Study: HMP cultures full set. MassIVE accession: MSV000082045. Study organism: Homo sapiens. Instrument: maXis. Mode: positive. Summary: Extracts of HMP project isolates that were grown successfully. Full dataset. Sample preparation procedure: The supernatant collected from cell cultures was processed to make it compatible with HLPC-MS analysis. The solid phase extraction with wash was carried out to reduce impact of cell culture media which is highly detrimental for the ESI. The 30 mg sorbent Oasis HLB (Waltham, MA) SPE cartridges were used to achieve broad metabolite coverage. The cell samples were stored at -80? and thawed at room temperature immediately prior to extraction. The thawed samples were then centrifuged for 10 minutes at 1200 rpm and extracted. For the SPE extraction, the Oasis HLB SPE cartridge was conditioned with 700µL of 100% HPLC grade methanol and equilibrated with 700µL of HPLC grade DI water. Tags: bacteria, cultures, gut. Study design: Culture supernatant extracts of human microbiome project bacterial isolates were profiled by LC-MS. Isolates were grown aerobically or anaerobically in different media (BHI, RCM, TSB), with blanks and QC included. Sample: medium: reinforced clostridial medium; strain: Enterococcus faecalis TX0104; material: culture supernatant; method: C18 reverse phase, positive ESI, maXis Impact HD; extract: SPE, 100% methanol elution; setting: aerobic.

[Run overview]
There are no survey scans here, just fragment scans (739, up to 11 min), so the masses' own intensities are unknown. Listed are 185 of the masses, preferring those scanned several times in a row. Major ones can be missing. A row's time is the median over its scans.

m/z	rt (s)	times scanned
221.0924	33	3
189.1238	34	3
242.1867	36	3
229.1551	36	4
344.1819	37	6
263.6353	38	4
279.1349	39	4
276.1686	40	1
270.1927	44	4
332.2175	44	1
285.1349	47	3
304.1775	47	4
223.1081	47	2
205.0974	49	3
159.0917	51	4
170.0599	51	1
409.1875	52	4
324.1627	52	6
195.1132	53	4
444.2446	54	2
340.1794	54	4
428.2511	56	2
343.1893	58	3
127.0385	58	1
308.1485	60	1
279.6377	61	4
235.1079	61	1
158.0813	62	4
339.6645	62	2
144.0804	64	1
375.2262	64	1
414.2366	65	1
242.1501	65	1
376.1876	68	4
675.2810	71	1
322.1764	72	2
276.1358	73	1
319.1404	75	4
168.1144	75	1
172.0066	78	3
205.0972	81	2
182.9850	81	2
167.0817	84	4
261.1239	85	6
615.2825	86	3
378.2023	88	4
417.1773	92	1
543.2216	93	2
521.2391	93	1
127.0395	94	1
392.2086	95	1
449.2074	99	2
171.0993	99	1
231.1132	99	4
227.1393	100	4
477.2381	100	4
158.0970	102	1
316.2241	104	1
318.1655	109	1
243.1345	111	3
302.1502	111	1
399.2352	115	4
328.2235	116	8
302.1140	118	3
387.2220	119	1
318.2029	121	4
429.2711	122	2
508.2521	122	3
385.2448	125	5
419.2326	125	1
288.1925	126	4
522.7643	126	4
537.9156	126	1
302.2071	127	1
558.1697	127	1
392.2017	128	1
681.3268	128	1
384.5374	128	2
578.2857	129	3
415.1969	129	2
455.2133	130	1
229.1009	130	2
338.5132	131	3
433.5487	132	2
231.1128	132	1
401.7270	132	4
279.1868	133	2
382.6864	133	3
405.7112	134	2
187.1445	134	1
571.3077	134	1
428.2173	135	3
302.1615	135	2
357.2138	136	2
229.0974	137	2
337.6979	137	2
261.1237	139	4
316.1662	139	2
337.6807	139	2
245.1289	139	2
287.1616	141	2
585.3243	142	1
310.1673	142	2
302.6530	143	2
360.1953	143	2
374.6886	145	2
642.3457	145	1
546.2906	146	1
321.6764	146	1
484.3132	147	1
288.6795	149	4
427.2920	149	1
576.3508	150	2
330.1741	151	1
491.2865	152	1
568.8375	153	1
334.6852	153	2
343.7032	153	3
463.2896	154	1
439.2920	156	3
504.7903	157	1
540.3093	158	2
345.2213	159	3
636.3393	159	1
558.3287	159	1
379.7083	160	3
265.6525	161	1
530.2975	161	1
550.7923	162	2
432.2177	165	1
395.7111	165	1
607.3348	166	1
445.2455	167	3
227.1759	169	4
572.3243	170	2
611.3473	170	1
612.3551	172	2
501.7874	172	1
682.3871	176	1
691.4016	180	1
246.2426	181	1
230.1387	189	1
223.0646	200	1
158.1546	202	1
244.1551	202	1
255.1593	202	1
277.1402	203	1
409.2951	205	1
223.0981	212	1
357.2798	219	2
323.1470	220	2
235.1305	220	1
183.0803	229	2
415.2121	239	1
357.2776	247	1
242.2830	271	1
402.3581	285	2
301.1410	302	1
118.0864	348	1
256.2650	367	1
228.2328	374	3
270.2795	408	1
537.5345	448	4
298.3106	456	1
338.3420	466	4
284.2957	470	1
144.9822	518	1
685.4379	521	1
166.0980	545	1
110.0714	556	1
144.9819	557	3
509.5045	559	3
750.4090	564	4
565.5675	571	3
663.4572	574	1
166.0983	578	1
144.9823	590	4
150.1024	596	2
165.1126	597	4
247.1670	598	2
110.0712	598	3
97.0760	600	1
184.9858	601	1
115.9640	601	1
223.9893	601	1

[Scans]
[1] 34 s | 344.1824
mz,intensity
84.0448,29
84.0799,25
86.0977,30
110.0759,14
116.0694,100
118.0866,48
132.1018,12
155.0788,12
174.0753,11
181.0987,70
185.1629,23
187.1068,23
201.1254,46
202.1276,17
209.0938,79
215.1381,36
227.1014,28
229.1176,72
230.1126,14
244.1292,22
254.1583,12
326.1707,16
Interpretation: Likely formula C15H25N3O6 ([M+H]+, ion C15H26N3O6+).
Chance of each structure for C15H25N3O6 [M+H]+: Glu-Val-Pro, CC(C)C(NC(=O)C(N)CCC(=O)O)C(=O)N1CCCC1C(=O)O (19%) | not listed (81%)
Assigned peaks: 84.0448: C4H6NO+ | 84.0799: C5H10N+ | 116.0694: C5H10NO2+ | 118.0866: C5H12NO2+ | 132.1018: C6H14NO2+ | 174.0753: C7H12NO4+ | 185.1629: C10H21N2O+ | 187.1068: C8H15N2O3+ | 209.0938: C13H11N3+• | 215.1381: C10H19N2O3+ | 227.1014: C10H15N2O4+ | 229.1176: C10H17N2O4+ | 230.1126: C9H16N3O4+ | 244.1292: C10H18N3O4+ | 326.1707: C15H24N3O5+

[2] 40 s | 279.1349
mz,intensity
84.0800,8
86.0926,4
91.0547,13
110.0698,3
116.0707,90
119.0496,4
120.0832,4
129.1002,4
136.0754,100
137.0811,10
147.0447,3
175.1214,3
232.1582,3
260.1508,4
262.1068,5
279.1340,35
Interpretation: Formula C14H18N2O4, ion [M+H]+. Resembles tyrosyl-proline (NC(Cc1ccc(O)cc1)C(=O)N1CCCC1C(=O)O) but not peak for peak; possibly an isomer.
Assigned peaks: 84.0800: C5H10N+ | 91.0547: C7H7+ | 116.0707: C5H10NO2+ | 119.0496: C8H7O+ | 136.0754: C8H10NO+ | 147.0447: C9H7O2+ | 262.1068: C14H16NO4+ | 279.1340: C14H19N2O4+ (precursor)

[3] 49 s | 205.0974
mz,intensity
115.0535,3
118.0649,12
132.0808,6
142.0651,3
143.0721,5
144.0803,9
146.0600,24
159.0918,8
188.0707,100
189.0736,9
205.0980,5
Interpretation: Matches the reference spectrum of Tryptophan. Formula C11H12N2O2, ion [M+H]+, structure NC(Cc1c[nH]c2ccccc12)C(=O)O. Alternative with the same formula: O=C(O)CNCc1c[nH]c2ccccc12.
Assigned peaks: 115.0535: C9H7+ | 118.0649: C8H8N+ | 132.0808: C9H10N+ | 142.0651: C10H8N+ | 144.0803: C10H10N+ | 146.0600: C9H8NO+ | 159.0918: C10H11N2+ | 188.0707: C11H10NO2+ | 205.0980: C11H13N2O2+ (precursor)

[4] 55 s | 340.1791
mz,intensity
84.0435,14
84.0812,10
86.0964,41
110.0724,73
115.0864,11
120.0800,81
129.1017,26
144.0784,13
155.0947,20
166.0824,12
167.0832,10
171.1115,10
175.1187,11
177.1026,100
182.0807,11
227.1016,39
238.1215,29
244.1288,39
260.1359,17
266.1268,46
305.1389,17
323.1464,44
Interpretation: Tentatively Alogliptin, Cn1c(=O)cc(N2CCCC(N)C2)n(Cc2ccccc2C#N)c1=O or a related isomer (C18H21N5O2, [M+H]+). This scan alone may not settle the call.
Chance of each structure for C18H21N5O2 [M+H]+: Alogliptin, Cn1c(=O)cc(N2CCCC(N)C2)n(Cc2ccccc2C#N)c1=O (36%) | not listed (64%)
Assigned peaks: 84.0435: C4H6NO+ | 84.0812: C5H10N+ | 86.0964: C5H12N+ | 115.0864: C5H11N2O+ | 129.1017: C6H13N2O+ | 171.1115: C8H15N2O2+ | 175.1187: C6H15N4O2+ | 177.1026: C10H13N2O+ | 182.0807: C7H10N4O2+• | 238.1215: C16H16NO+ | 266.1268: C16H16N3O+ | 305.1389: C18H17N4O+

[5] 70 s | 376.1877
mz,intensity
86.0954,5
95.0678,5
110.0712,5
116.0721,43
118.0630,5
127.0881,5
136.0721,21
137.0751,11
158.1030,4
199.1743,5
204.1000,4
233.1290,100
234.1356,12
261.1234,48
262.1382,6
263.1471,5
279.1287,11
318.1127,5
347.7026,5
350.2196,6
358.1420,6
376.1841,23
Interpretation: Tentatively Pro-Tyr-Pro, O=C(NC(Cc1ccc(O)cc1)C(=O)N1CCCC1C(=O)O)C1CCCN1 or a related isomer (C19H25N3O5, [M+H]+).
Assigned peaks: 86.0954: C5H12N+ | 110.0712: C5H8N3+ | 136.0721: C3H10N3O3+ | 204.1000: C12H14NO2+ | 233.1290: C13H17N2O2+ | 234.1356: C13H18N2O2+• | 261.1234: C14H17N2O3+ | 262.1382: C10H20N3O5+ | 376.1841: C19H26N3O5+ (precursor)

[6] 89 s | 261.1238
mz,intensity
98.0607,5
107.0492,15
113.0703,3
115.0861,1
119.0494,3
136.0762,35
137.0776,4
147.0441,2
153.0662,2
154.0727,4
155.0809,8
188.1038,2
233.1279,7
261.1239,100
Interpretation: C14H16N2O3, [M+H]+: cyclo(tyrosyl-prolyl) or an isomer (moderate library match). O=C1C(Cc2ccc(O)cc2)N=C(O)C2CCCN12.
Assigned peaks: 98.0607: C5H8NO+ | 107.0492: C7H7O+ | 113.0703: C5H9N2O+ | 119.0494: C8H7O+ | 136.0762: C8H10NO+ | 147.0441: C9H7O2+ | 153.0662: C7H9N2O2+ | 154.0727: C7H10N2O2+• | 155.0809: C7H11N2O2+ | 233.1279: C13H17N2O2+ | 261.1239: C14H17N2O3+ (precursor)

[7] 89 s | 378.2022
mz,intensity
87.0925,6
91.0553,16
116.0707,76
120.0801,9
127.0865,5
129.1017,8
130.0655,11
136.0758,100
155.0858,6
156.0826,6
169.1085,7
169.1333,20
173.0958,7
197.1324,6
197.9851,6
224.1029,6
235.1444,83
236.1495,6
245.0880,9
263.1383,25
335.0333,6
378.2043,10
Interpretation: Tentatively Tyr-Val-Pro, CC(C)C(NC(=O)C(N)Cc1ccc(O)cc1)C(=O)N1CCCC1C(=O)O or a related isomer (C19H27N3O5, [M+H]+).
Assigned peaks: 87.0925: C4H11N2+ | 116.0707: C5H10NO2+ | 127.0865: C6H11N2O+ | 129.1017: C6H13N2O+ | 130.0655: C9H8N+ | 136.0758: C8H10NO+ | 155.0858: C12H11+ | 169.1333: C9H17N2O+ | 173.0958: C12H13O+ | 197.1324: C15H17+ | 224.1029: C10H14N3O3+ | 235.1444: C13H19N2O2+ | 263.1383: C14H19N2O3+ | 378.2043: C19H28N3O5+ (precursor)

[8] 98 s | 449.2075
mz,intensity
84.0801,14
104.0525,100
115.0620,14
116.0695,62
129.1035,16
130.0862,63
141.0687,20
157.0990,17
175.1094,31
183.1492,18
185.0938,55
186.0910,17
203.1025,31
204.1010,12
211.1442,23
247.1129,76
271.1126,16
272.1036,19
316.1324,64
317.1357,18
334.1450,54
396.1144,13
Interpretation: [M+H]+ of C18H32N4O7S; probably CSCCC(NC(=O)C(NC(=O)C(N)C(C)O)C(C)O)C(=O)N1CCCC1C(=O)O or a near isomer.
Assigned peaks: 84.0801: C5H10N+ | 104.0525: C4H10NS+ | 116.0695: C5H10NO2+ | 130.0862: C6H12NO2+ | 141.0687: C11H9+ | 175.1094: C10H13N3+• | 183.1492: C10H19N2O+ | 185.0938: C11H11N3+• | 186.0910: C12H12NO+ | 203.1025: C8H15N2O4+ | 204.1010: C12H14NO2+ | 211.1442: C11H19N2O2+ | 247.1129: C15H19OS+ | 316.1324: C13H22N3O4S+

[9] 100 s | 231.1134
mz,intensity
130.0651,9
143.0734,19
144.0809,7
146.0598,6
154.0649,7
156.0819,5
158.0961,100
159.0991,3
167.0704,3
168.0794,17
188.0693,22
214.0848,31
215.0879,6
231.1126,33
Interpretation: [M+H]+ of Tetrahydroharman-3-carboxylic acid (C13H14N2O2); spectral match. O=C(O)C1Cc2c([nH]c3ccccc23)C(C)N1.
Assigned peaks: 130.0651: C9H8N+ indolylmethyl (quinolinium) | 143.0734: C10H9N+• | 144.0809: C10H10N+ | 146.0598: C9H8NO+ | 154.0649: C11H8N+ | 158.0961: C11H12N+ | 168.0794: C12H10N+ | 188.0693: C11H10NO2+ | 214.0848: C13H12NO2+ | 231.1126: C13H15N2O2+ (precursor)

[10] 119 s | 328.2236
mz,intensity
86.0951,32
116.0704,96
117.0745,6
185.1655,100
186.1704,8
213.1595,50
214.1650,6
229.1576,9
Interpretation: Likely formula C16H29N3O4 ([M+H]+, ion C16H30N3O4+). Likely class: Carboxylic acids and derivatives.
Chance of each structure for C16H29N3O4 [M+H]+: Val-Leu-Pro, CC(C)CC(NC(=O)C(N)C(C)C)C(=O)N1CCCC1C(=O)O (29%) | Val-Ile-Pro, CCC(C)C(NC(=O)C(N)C(C)C)C(=O)N1CCCC1C(=O)O (14%) | Ile-Val-Pro, CCC(C)C(N)C(=O)NC(C(=O)N1CCCC1C(=O)O)C(C)C (6%) | Leu-Val-Pro, CC(C)CC(N)C(=O)NC(C(=O)N1CCCC1C(=O)O)C(C)C (5%) | not listed (46%)
Assigned peaks: 86.0951: C5H12N+ | 116.0704: C5H10NO2+ | 185.1655: C10H21N2O+ | 213.1595: C11H21N2O2+

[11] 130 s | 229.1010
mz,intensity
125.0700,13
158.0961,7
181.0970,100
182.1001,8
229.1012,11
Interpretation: Tentatively cyclo(methionylpropyl), CSCCC1NC(=O)C2CCCN2C1=O or a related isomer (C10H16N2O2S, [M+H]+).
Assigned peaks: 125.0700: C6H9N2O+ | 181.0970: C9H13N2O2+ | 229.1012: C10H17N2O2S+ (precursor)

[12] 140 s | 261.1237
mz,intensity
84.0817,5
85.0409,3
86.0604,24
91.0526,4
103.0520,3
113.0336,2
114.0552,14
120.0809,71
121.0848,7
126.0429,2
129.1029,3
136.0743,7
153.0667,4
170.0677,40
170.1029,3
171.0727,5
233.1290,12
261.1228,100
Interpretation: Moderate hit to cyclo(Phe-4-Hyp), O=C1NC(Cc2ccccc2)C(=O)N2CC(O)CC12; C14H16N2O3 as [M+H]+. The formula is firmer than the structure.
Assigned peaks: 114.0552: C5H8NO2+ | 170.0677: C7H10N2O3+• | 233.1290: C13H17N2O2+ | 261.1228: C14H17N2O3+ (precursor)

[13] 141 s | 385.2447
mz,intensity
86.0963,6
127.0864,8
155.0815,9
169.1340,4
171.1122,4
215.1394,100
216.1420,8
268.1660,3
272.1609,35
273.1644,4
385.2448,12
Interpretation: Likely formula C18H32N4O5 ([M+H]+, ion C18H33N4O5+). Likely class: Polypeptides.
Chance of each structure for C18H32N4O5 [M+H]+: CCC(C)C(N)C(=O)NCC(=O)N1CCCC1C(=O)NC(C(=O)O)C(C)C (in silico) (11%) | CC(C)CC(N)C(=O)NCC(=O)N1CCCC1C(=O)NC(C(=O)O)C(C)C (in silico) (11%) | not listed (78%)
Assigned peaks: 86.0963: C5H12N+ | 127.0864: C6H11N2O+ | 155.0815: C7H11N2O2+ | 215.1394: C10H19N2O3+ | 272.1609: C12H22N3O4+ | 385.2448: C18H33N4O5+ (precursor)

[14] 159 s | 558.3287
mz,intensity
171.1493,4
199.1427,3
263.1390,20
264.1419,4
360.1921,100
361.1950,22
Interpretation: [M+H]+ of C29H43N5O6; probably CC(C)C(N)C(=O)NC(C(=O)N1CCCC1C(=O)N1CCCC1C(=O)NC(Cc1ccccc1)C(=O)O)C(C)C or a near isomer.
Assigned peaks: 171.1493: C9H19N2O+ | 263.1390: C14H19N2O3+ | 360.1921: C19H26N3O4+

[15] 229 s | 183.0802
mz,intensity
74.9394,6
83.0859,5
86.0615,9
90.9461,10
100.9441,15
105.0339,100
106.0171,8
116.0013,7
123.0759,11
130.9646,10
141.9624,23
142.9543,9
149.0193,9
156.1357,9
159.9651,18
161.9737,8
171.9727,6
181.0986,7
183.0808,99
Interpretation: Tentatively Benzophenone, O=C(c1ccccc1)c1ccccc1 or a related isomer (C13H10O, [M+H]+). Likely class: Benzene and substituted derivatives.
Chance of each structure for C13H10O [M+H]+: Benzophenone, O=C(c1ccccc1)c1ccccc1 (43%) | Atractylodin, CC=CC#CC#CC=Cc1ccco1 (4%) | not listed (53%)
Assigned peaks: 105.0339: C7H5O+ | 183.0808: C13H11O+ (precursor)

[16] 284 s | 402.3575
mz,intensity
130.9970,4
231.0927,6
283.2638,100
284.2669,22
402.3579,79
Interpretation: Tentatively 2-hexadecanoyloxyethyl-bis(2-hydroxyethyl)-methylazanium, CCCCCCCCCCCCCCCC(=O)OCC[N+](C)(CCO)CCO or a related isomer (C23H48NO4, [M]+). This scan alone may not settle the call.
Assigned peaks: 283.2638: C18H35O2+ | 402.3579: C23H48NO4+ (precursor)

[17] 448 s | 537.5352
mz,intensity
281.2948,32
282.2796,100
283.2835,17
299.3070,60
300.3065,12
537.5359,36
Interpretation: Tentatively N-[2-(hexadecanoylamino)ethyl]hexadecanamide, CCCCCCCCCCCCCCCC(=O)NCCNC(=O)CCCCCCCCCCCCCCC or a related isomer (C34H68N2O2, [M+H]+).
Assigned peaks: 281.2948: C18H37N2+ | 282.2796: C18H36NO+ | 299.3070: C18H39N2O+ | 537.5359: C34H69N2O2+ (precursor)

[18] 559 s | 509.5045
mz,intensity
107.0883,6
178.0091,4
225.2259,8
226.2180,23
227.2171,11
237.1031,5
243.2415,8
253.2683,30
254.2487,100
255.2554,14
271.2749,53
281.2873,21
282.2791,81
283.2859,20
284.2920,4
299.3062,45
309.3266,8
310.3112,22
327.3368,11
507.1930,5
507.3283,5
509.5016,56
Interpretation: [M+H]+ of C32H64N2O2; probably N-[2-(tetradecanoylamino)ethyl]hexadecanamide, CCCCCCCCCCCCCCCC(=O)NCCNC(=O)CCCCCCCCCCCCC or a near isomer.
Assigned peaks: 243.2415: C14H31N2O+ | 254.2487: C16H32NO+ | 271.2749: C16H35N2O+ | 282.2791: C18H36NO+ | 299.3062: C18H39N2O+ | 309.3266: C20H41N2+ | 310.3112: C20H40NO+ | 327.3368: C20H43N2O+ | 509.5016: C32H65N2O2+ (precursor)

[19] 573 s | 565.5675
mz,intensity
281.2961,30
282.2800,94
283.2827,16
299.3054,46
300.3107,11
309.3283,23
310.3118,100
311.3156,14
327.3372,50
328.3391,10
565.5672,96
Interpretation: [M+H]+ of C36H72N2O2; probably N-[2-(hexadecanoylamino)ethyl]octadecanamide, CCCCCCCCCCCCCCCCCC(=O)NCCNC(=O)CCCCCCCCCCCCCCC or a near isomer.
Assigned peaks: 281.2961: C18H37N2+ | 282.2800: C18H36NO+ | 299.3054: C18H39N2O+ | 310.3118: C20H40NO+ | 327.3372: C20H43N2O+ | 565.5672: C36H73N2O2+ (precursor)

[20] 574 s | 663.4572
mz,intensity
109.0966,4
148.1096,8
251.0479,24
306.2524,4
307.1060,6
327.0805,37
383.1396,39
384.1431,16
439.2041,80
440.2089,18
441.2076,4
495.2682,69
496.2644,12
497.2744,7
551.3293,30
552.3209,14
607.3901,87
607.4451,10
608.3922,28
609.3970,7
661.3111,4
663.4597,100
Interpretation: Formula C42H63O4P, ion [M+H]+. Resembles Tris(2,4-di-tert-butylphenyl)phosphate (CC(C)(C)c1ccc(OP(=O)(Oc2ccc(C(C)(C)C)cc2C(C)(C)C)Oc2ccc(C(C)(C)C)cc2C(C)(C)C)c(C(C)(C)C)c1) but not peak for peak; possibly an isomer.
Assigned peaks: 383.1396: C22H24O4P+ | 439.2041: C26H32O4P+ | 495.2682: C30H40O4P+ | 551.3293: C34H48O4P+ | 607.3901: C38H56O4P+

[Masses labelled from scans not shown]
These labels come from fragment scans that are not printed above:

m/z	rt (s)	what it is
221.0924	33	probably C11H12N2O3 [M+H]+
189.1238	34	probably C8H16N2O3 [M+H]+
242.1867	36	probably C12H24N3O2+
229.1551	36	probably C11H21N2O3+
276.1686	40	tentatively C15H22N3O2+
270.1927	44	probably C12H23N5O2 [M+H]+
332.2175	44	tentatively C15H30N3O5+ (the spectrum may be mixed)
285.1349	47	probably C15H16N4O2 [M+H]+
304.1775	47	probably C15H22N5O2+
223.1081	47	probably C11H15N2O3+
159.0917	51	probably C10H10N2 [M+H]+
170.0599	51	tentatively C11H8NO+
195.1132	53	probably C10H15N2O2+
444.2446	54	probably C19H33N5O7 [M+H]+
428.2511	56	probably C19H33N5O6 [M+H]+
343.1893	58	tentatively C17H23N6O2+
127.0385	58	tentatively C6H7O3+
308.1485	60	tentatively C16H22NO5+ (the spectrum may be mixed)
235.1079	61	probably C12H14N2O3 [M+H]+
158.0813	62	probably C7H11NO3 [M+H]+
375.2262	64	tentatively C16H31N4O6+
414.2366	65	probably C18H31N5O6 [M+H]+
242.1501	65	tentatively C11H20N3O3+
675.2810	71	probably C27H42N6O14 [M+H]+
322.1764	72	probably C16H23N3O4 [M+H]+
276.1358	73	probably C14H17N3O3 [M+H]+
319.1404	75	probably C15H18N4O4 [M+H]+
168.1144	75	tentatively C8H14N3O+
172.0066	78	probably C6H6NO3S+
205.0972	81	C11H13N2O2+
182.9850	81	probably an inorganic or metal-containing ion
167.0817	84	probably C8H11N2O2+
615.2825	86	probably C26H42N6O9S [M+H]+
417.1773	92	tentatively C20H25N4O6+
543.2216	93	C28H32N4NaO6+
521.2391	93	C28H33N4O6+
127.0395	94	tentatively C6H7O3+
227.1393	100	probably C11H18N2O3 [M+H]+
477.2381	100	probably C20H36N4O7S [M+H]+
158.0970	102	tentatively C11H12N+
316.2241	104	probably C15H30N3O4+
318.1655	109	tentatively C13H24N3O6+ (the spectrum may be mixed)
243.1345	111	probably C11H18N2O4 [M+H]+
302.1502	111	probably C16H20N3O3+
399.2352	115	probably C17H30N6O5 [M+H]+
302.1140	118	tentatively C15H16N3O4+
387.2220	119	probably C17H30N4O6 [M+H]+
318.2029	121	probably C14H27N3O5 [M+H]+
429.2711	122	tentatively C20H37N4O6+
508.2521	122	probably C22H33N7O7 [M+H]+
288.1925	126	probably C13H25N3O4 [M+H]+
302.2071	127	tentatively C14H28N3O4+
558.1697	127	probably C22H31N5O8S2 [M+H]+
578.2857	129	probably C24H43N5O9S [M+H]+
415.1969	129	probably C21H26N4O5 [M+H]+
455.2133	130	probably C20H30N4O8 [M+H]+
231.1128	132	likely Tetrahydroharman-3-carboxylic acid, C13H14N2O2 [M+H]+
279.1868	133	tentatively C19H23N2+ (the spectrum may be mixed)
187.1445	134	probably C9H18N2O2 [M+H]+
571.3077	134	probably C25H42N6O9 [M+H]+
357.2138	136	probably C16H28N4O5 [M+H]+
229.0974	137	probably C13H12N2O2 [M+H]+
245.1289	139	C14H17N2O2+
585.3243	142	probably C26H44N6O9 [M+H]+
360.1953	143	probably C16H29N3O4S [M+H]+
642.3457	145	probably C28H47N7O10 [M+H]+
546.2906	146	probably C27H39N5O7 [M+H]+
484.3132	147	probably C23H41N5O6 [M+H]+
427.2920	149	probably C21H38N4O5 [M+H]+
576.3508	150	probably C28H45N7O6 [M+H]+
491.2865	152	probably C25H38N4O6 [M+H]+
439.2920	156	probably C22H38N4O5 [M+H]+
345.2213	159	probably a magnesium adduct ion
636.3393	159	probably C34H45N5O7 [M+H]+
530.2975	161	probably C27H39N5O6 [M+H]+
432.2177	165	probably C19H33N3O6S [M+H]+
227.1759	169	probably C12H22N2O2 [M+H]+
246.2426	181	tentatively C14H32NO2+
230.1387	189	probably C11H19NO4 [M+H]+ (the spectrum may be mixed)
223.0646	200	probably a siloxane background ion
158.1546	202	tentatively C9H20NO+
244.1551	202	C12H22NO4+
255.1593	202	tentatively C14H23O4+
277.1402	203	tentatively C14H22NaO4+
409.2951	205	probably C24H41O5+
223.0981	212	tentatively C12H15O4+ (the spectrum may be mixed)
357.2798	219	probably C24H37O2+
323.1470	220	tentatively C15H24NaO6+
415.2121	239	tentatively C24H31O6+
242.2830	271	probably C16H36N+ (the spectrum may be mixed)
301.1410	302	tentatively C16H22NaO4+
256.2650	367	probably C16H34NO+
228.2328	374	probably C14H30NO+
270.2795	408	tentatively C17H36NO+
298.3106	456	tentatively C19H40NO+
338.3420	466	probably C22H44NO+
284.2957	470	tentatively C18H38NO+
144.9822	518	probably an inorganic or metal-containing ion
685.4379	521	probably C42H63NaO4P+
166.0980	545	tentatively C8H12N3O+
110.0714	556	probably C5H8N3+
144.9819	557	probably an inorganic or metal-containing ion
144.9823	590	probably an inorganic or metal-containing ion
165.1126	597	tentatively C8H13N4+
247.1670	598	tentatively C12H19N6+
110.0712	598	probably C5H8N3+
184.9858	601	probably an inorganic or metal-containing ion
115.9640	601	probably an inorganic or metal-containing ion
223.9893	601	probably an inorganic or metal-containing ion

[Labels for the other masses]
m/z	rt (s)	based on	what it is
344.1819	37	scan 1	probably C15H25N3O6 [M+H]+
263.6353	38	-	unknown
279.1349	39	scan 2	tentatively tyrosyl-proline or an isomer, C14H18N2O4 [M+H]+
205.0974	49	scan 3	putatively Tryptophan or an isomer, C11H12N2O2 [M+H]+
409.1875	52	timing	probably [2M+H]+ of the molecule that gives 205.0974 (putatively Tryptophan or an isomer)
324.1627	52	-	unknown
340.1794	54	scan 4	tentatively Alogliptin or an isomer, C18H21N5O2 [M+H]+
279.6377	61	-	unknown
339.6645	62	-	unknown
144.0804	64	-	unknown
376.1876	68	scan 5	tentatively Pro-Tyr-Pro or an isomer, C19H25N3O5 [M+H]+
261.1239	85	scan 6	tentatively cyclo(tyrosyl-prolyl) or an isomer, C14H16N2O3 [M+H]+
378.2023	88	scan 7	tentatively Tyr-Val-Pro or an isomer, C19H27N3O5 [M+H]+
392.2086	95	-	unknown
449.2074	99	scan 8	likely CSCCC(NC(=O)C(NC(=O)C(N)C(C)O)C(C)O)C(=O)N1CCCC1C(=O)O or an isomer, C18H32N4O7S [M+H]+
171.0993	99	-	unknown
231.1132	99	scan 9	putatively Tetrahydroharman-3-carboxylic acid, C13H14N2O2 [M+H]+
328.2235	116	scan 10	probably C16H29N3O4 [M+H]+
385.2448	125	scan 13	probably C18H32N4O5 [M+H]+
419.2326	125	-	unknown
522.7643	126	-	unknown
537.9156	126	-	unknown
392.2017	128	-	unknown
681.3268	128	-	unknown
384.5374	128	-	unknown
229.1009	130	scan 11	tentatively cyclo(methionylpropyl) or an isomer, C10H16N2O2S [M+H]+
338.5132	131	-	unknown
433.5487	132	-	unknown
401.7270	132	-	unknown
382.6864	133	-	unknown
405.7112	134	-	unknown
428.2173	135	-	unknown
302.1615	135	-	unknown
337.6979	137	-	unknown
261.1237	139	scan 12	tentatively cyclo(Phe-4-Hyp) or an isomer, C14H16N2O3 [M+H]+
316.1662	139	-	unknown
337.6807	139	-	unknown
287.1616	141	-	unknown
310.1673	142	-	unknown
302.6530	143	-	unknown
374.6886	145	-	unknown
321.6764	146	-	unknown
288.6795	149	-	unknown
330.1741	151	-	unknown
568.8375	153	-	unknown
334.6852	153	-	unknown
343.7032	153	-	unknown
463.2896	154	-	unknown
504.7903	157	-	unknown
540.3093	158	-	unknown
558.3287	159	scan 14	likely CC(C)C(N)C(=O)NC(C(=O)N1CCCC1C(=O)N1CCCC1C(=O)NC(Cc1ccccc1)C(=O)O)C(C)C or an isomer, C29H43N5O6 [M+H]+
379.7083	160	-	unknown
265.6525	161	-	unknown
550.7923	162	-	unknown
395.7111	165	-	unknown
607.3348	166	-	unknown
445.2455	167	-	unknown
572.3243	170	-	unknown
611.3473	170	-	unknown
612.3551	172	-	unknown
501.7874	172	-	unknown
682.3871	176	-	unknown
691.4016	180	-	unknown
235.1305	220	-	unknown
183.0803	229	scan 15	tentatively Benzophenone or an isomer, C13H10O [M+H]+, usually a lab contaminant
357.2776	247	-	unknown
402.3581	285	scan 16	tentatively 2-hexadecanoyloxyethyl-bis(2-hydroxyethyl)-methylazanium or an isomer, C23H48NO4 [M]+, usually a lab contaminant
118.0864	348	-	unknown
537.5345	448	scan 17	tentatively N-[2-(hexadecanoylamino)ethyl]hexadecanamide or an isomer, C34H68N2O2 [M+H]+, usually a lab contaminant
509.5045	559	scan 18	likely N-[2-(tetradecanoylamino)ethyl]hexadecanamide or an isomer, C32H64N2O2 [M+H]+, usually a lab contaminant
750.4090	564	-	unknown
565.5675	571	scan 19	likely N-[2-(hexadecanoylamino)ethyl]octadecanamide or an isomer, C36H72N2O2 [M+H]+, usually a lab contaminant
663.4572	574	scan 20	tentatively Tris(2,4-di-tert-butylphenyl)phosphate or an isomer, C42H63O4P [M+H]+, usually a lab contaminant
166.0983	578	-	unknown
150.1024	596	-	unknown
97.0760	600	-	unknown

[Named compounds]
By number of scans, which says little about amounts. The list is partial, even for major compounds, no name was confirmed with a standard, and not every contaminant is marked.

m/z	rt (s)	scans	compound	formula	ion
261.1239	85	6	tentatively cyclo(tyrosyl-prolyl) or an isomer	C14H16N2O3	[M+H]+
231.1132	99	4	putatively Tetrahydroharman-3-carboxylic acid	C13H14N2O2	[M+H]+
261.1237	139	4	tentatively cyclo(Phe-4-Hyp) or an isomer	C14H16N2O3	[M+H]+
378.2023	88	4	tentatively Tyr-Val-Pro or an isomer	C19H27N3O5	[M+H]+
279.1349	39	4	tentatively tyrosyl-proline or an isomer	C14H18N2O4	[M+H]+
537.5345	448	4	tentatively N-[2-(hexadecanoylamino)ethyl]hexadecanamide or an isomer, usually a lab contaminant	C34H68N2O2	[M+H]+
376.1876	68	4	tentatively Pro-Tyr-Pro or an isomer	C19H25N3O5	[M+H]+
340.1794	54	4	tentatively Alogliptin or an isomer	C18H21N5O2	[M+H]+
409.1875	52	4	putatively Tryptophan or an isomer	C11H12N2O2	probably [2M+H]+
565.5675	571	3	likely N-[2-(hexadecanoylamino)ethyl]octadecanamide or an isomer, usually a lab contaminant	C36H72N2O2	[M+H]+
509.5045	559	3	likely N-[2-(tetradecanoylamino)ethyl]hexadecanamide or an isomer, usually a lab contaminant	C32H64N2O2	[M+H]+
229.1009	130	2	tentatively cyclo(methionylpropyl) or an isomer	C10H16N2O2S	[M+H]+
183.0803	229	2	tentatively Benzophenone or an isomer, usually a lab contaminant	C13H10O	[M+H]+
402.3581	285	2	tentatively 2-hexadecanoyloxyethyl-bis(2-hydroxyethyl)-methylazanium or an isomer, usually a lab contaminant	C23H48NO4	[M]+
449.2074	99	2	likely CSCCC(NC(=O)C(NC(=O)C(N)C(C)O)C(C)O)C(=O)N1CCCC1C(=O)O or an isomer	C18H32N4O7S	[M+H]+
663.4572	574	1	tentatively Tris(2,4-di-tert-butylphenyl)phosphate or an isomer, usually a lab contaminant	C42H63O4P	[M+H]+
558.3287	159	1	likely CC(C)C(N)C(=O)NC(C(=O)N1CCCC1C(=O)N1CCCC1C(=O)NC(Cc1ccccc1)C(=O)O)C(C)C or an isomer	C29H43N5O6	[M+H]+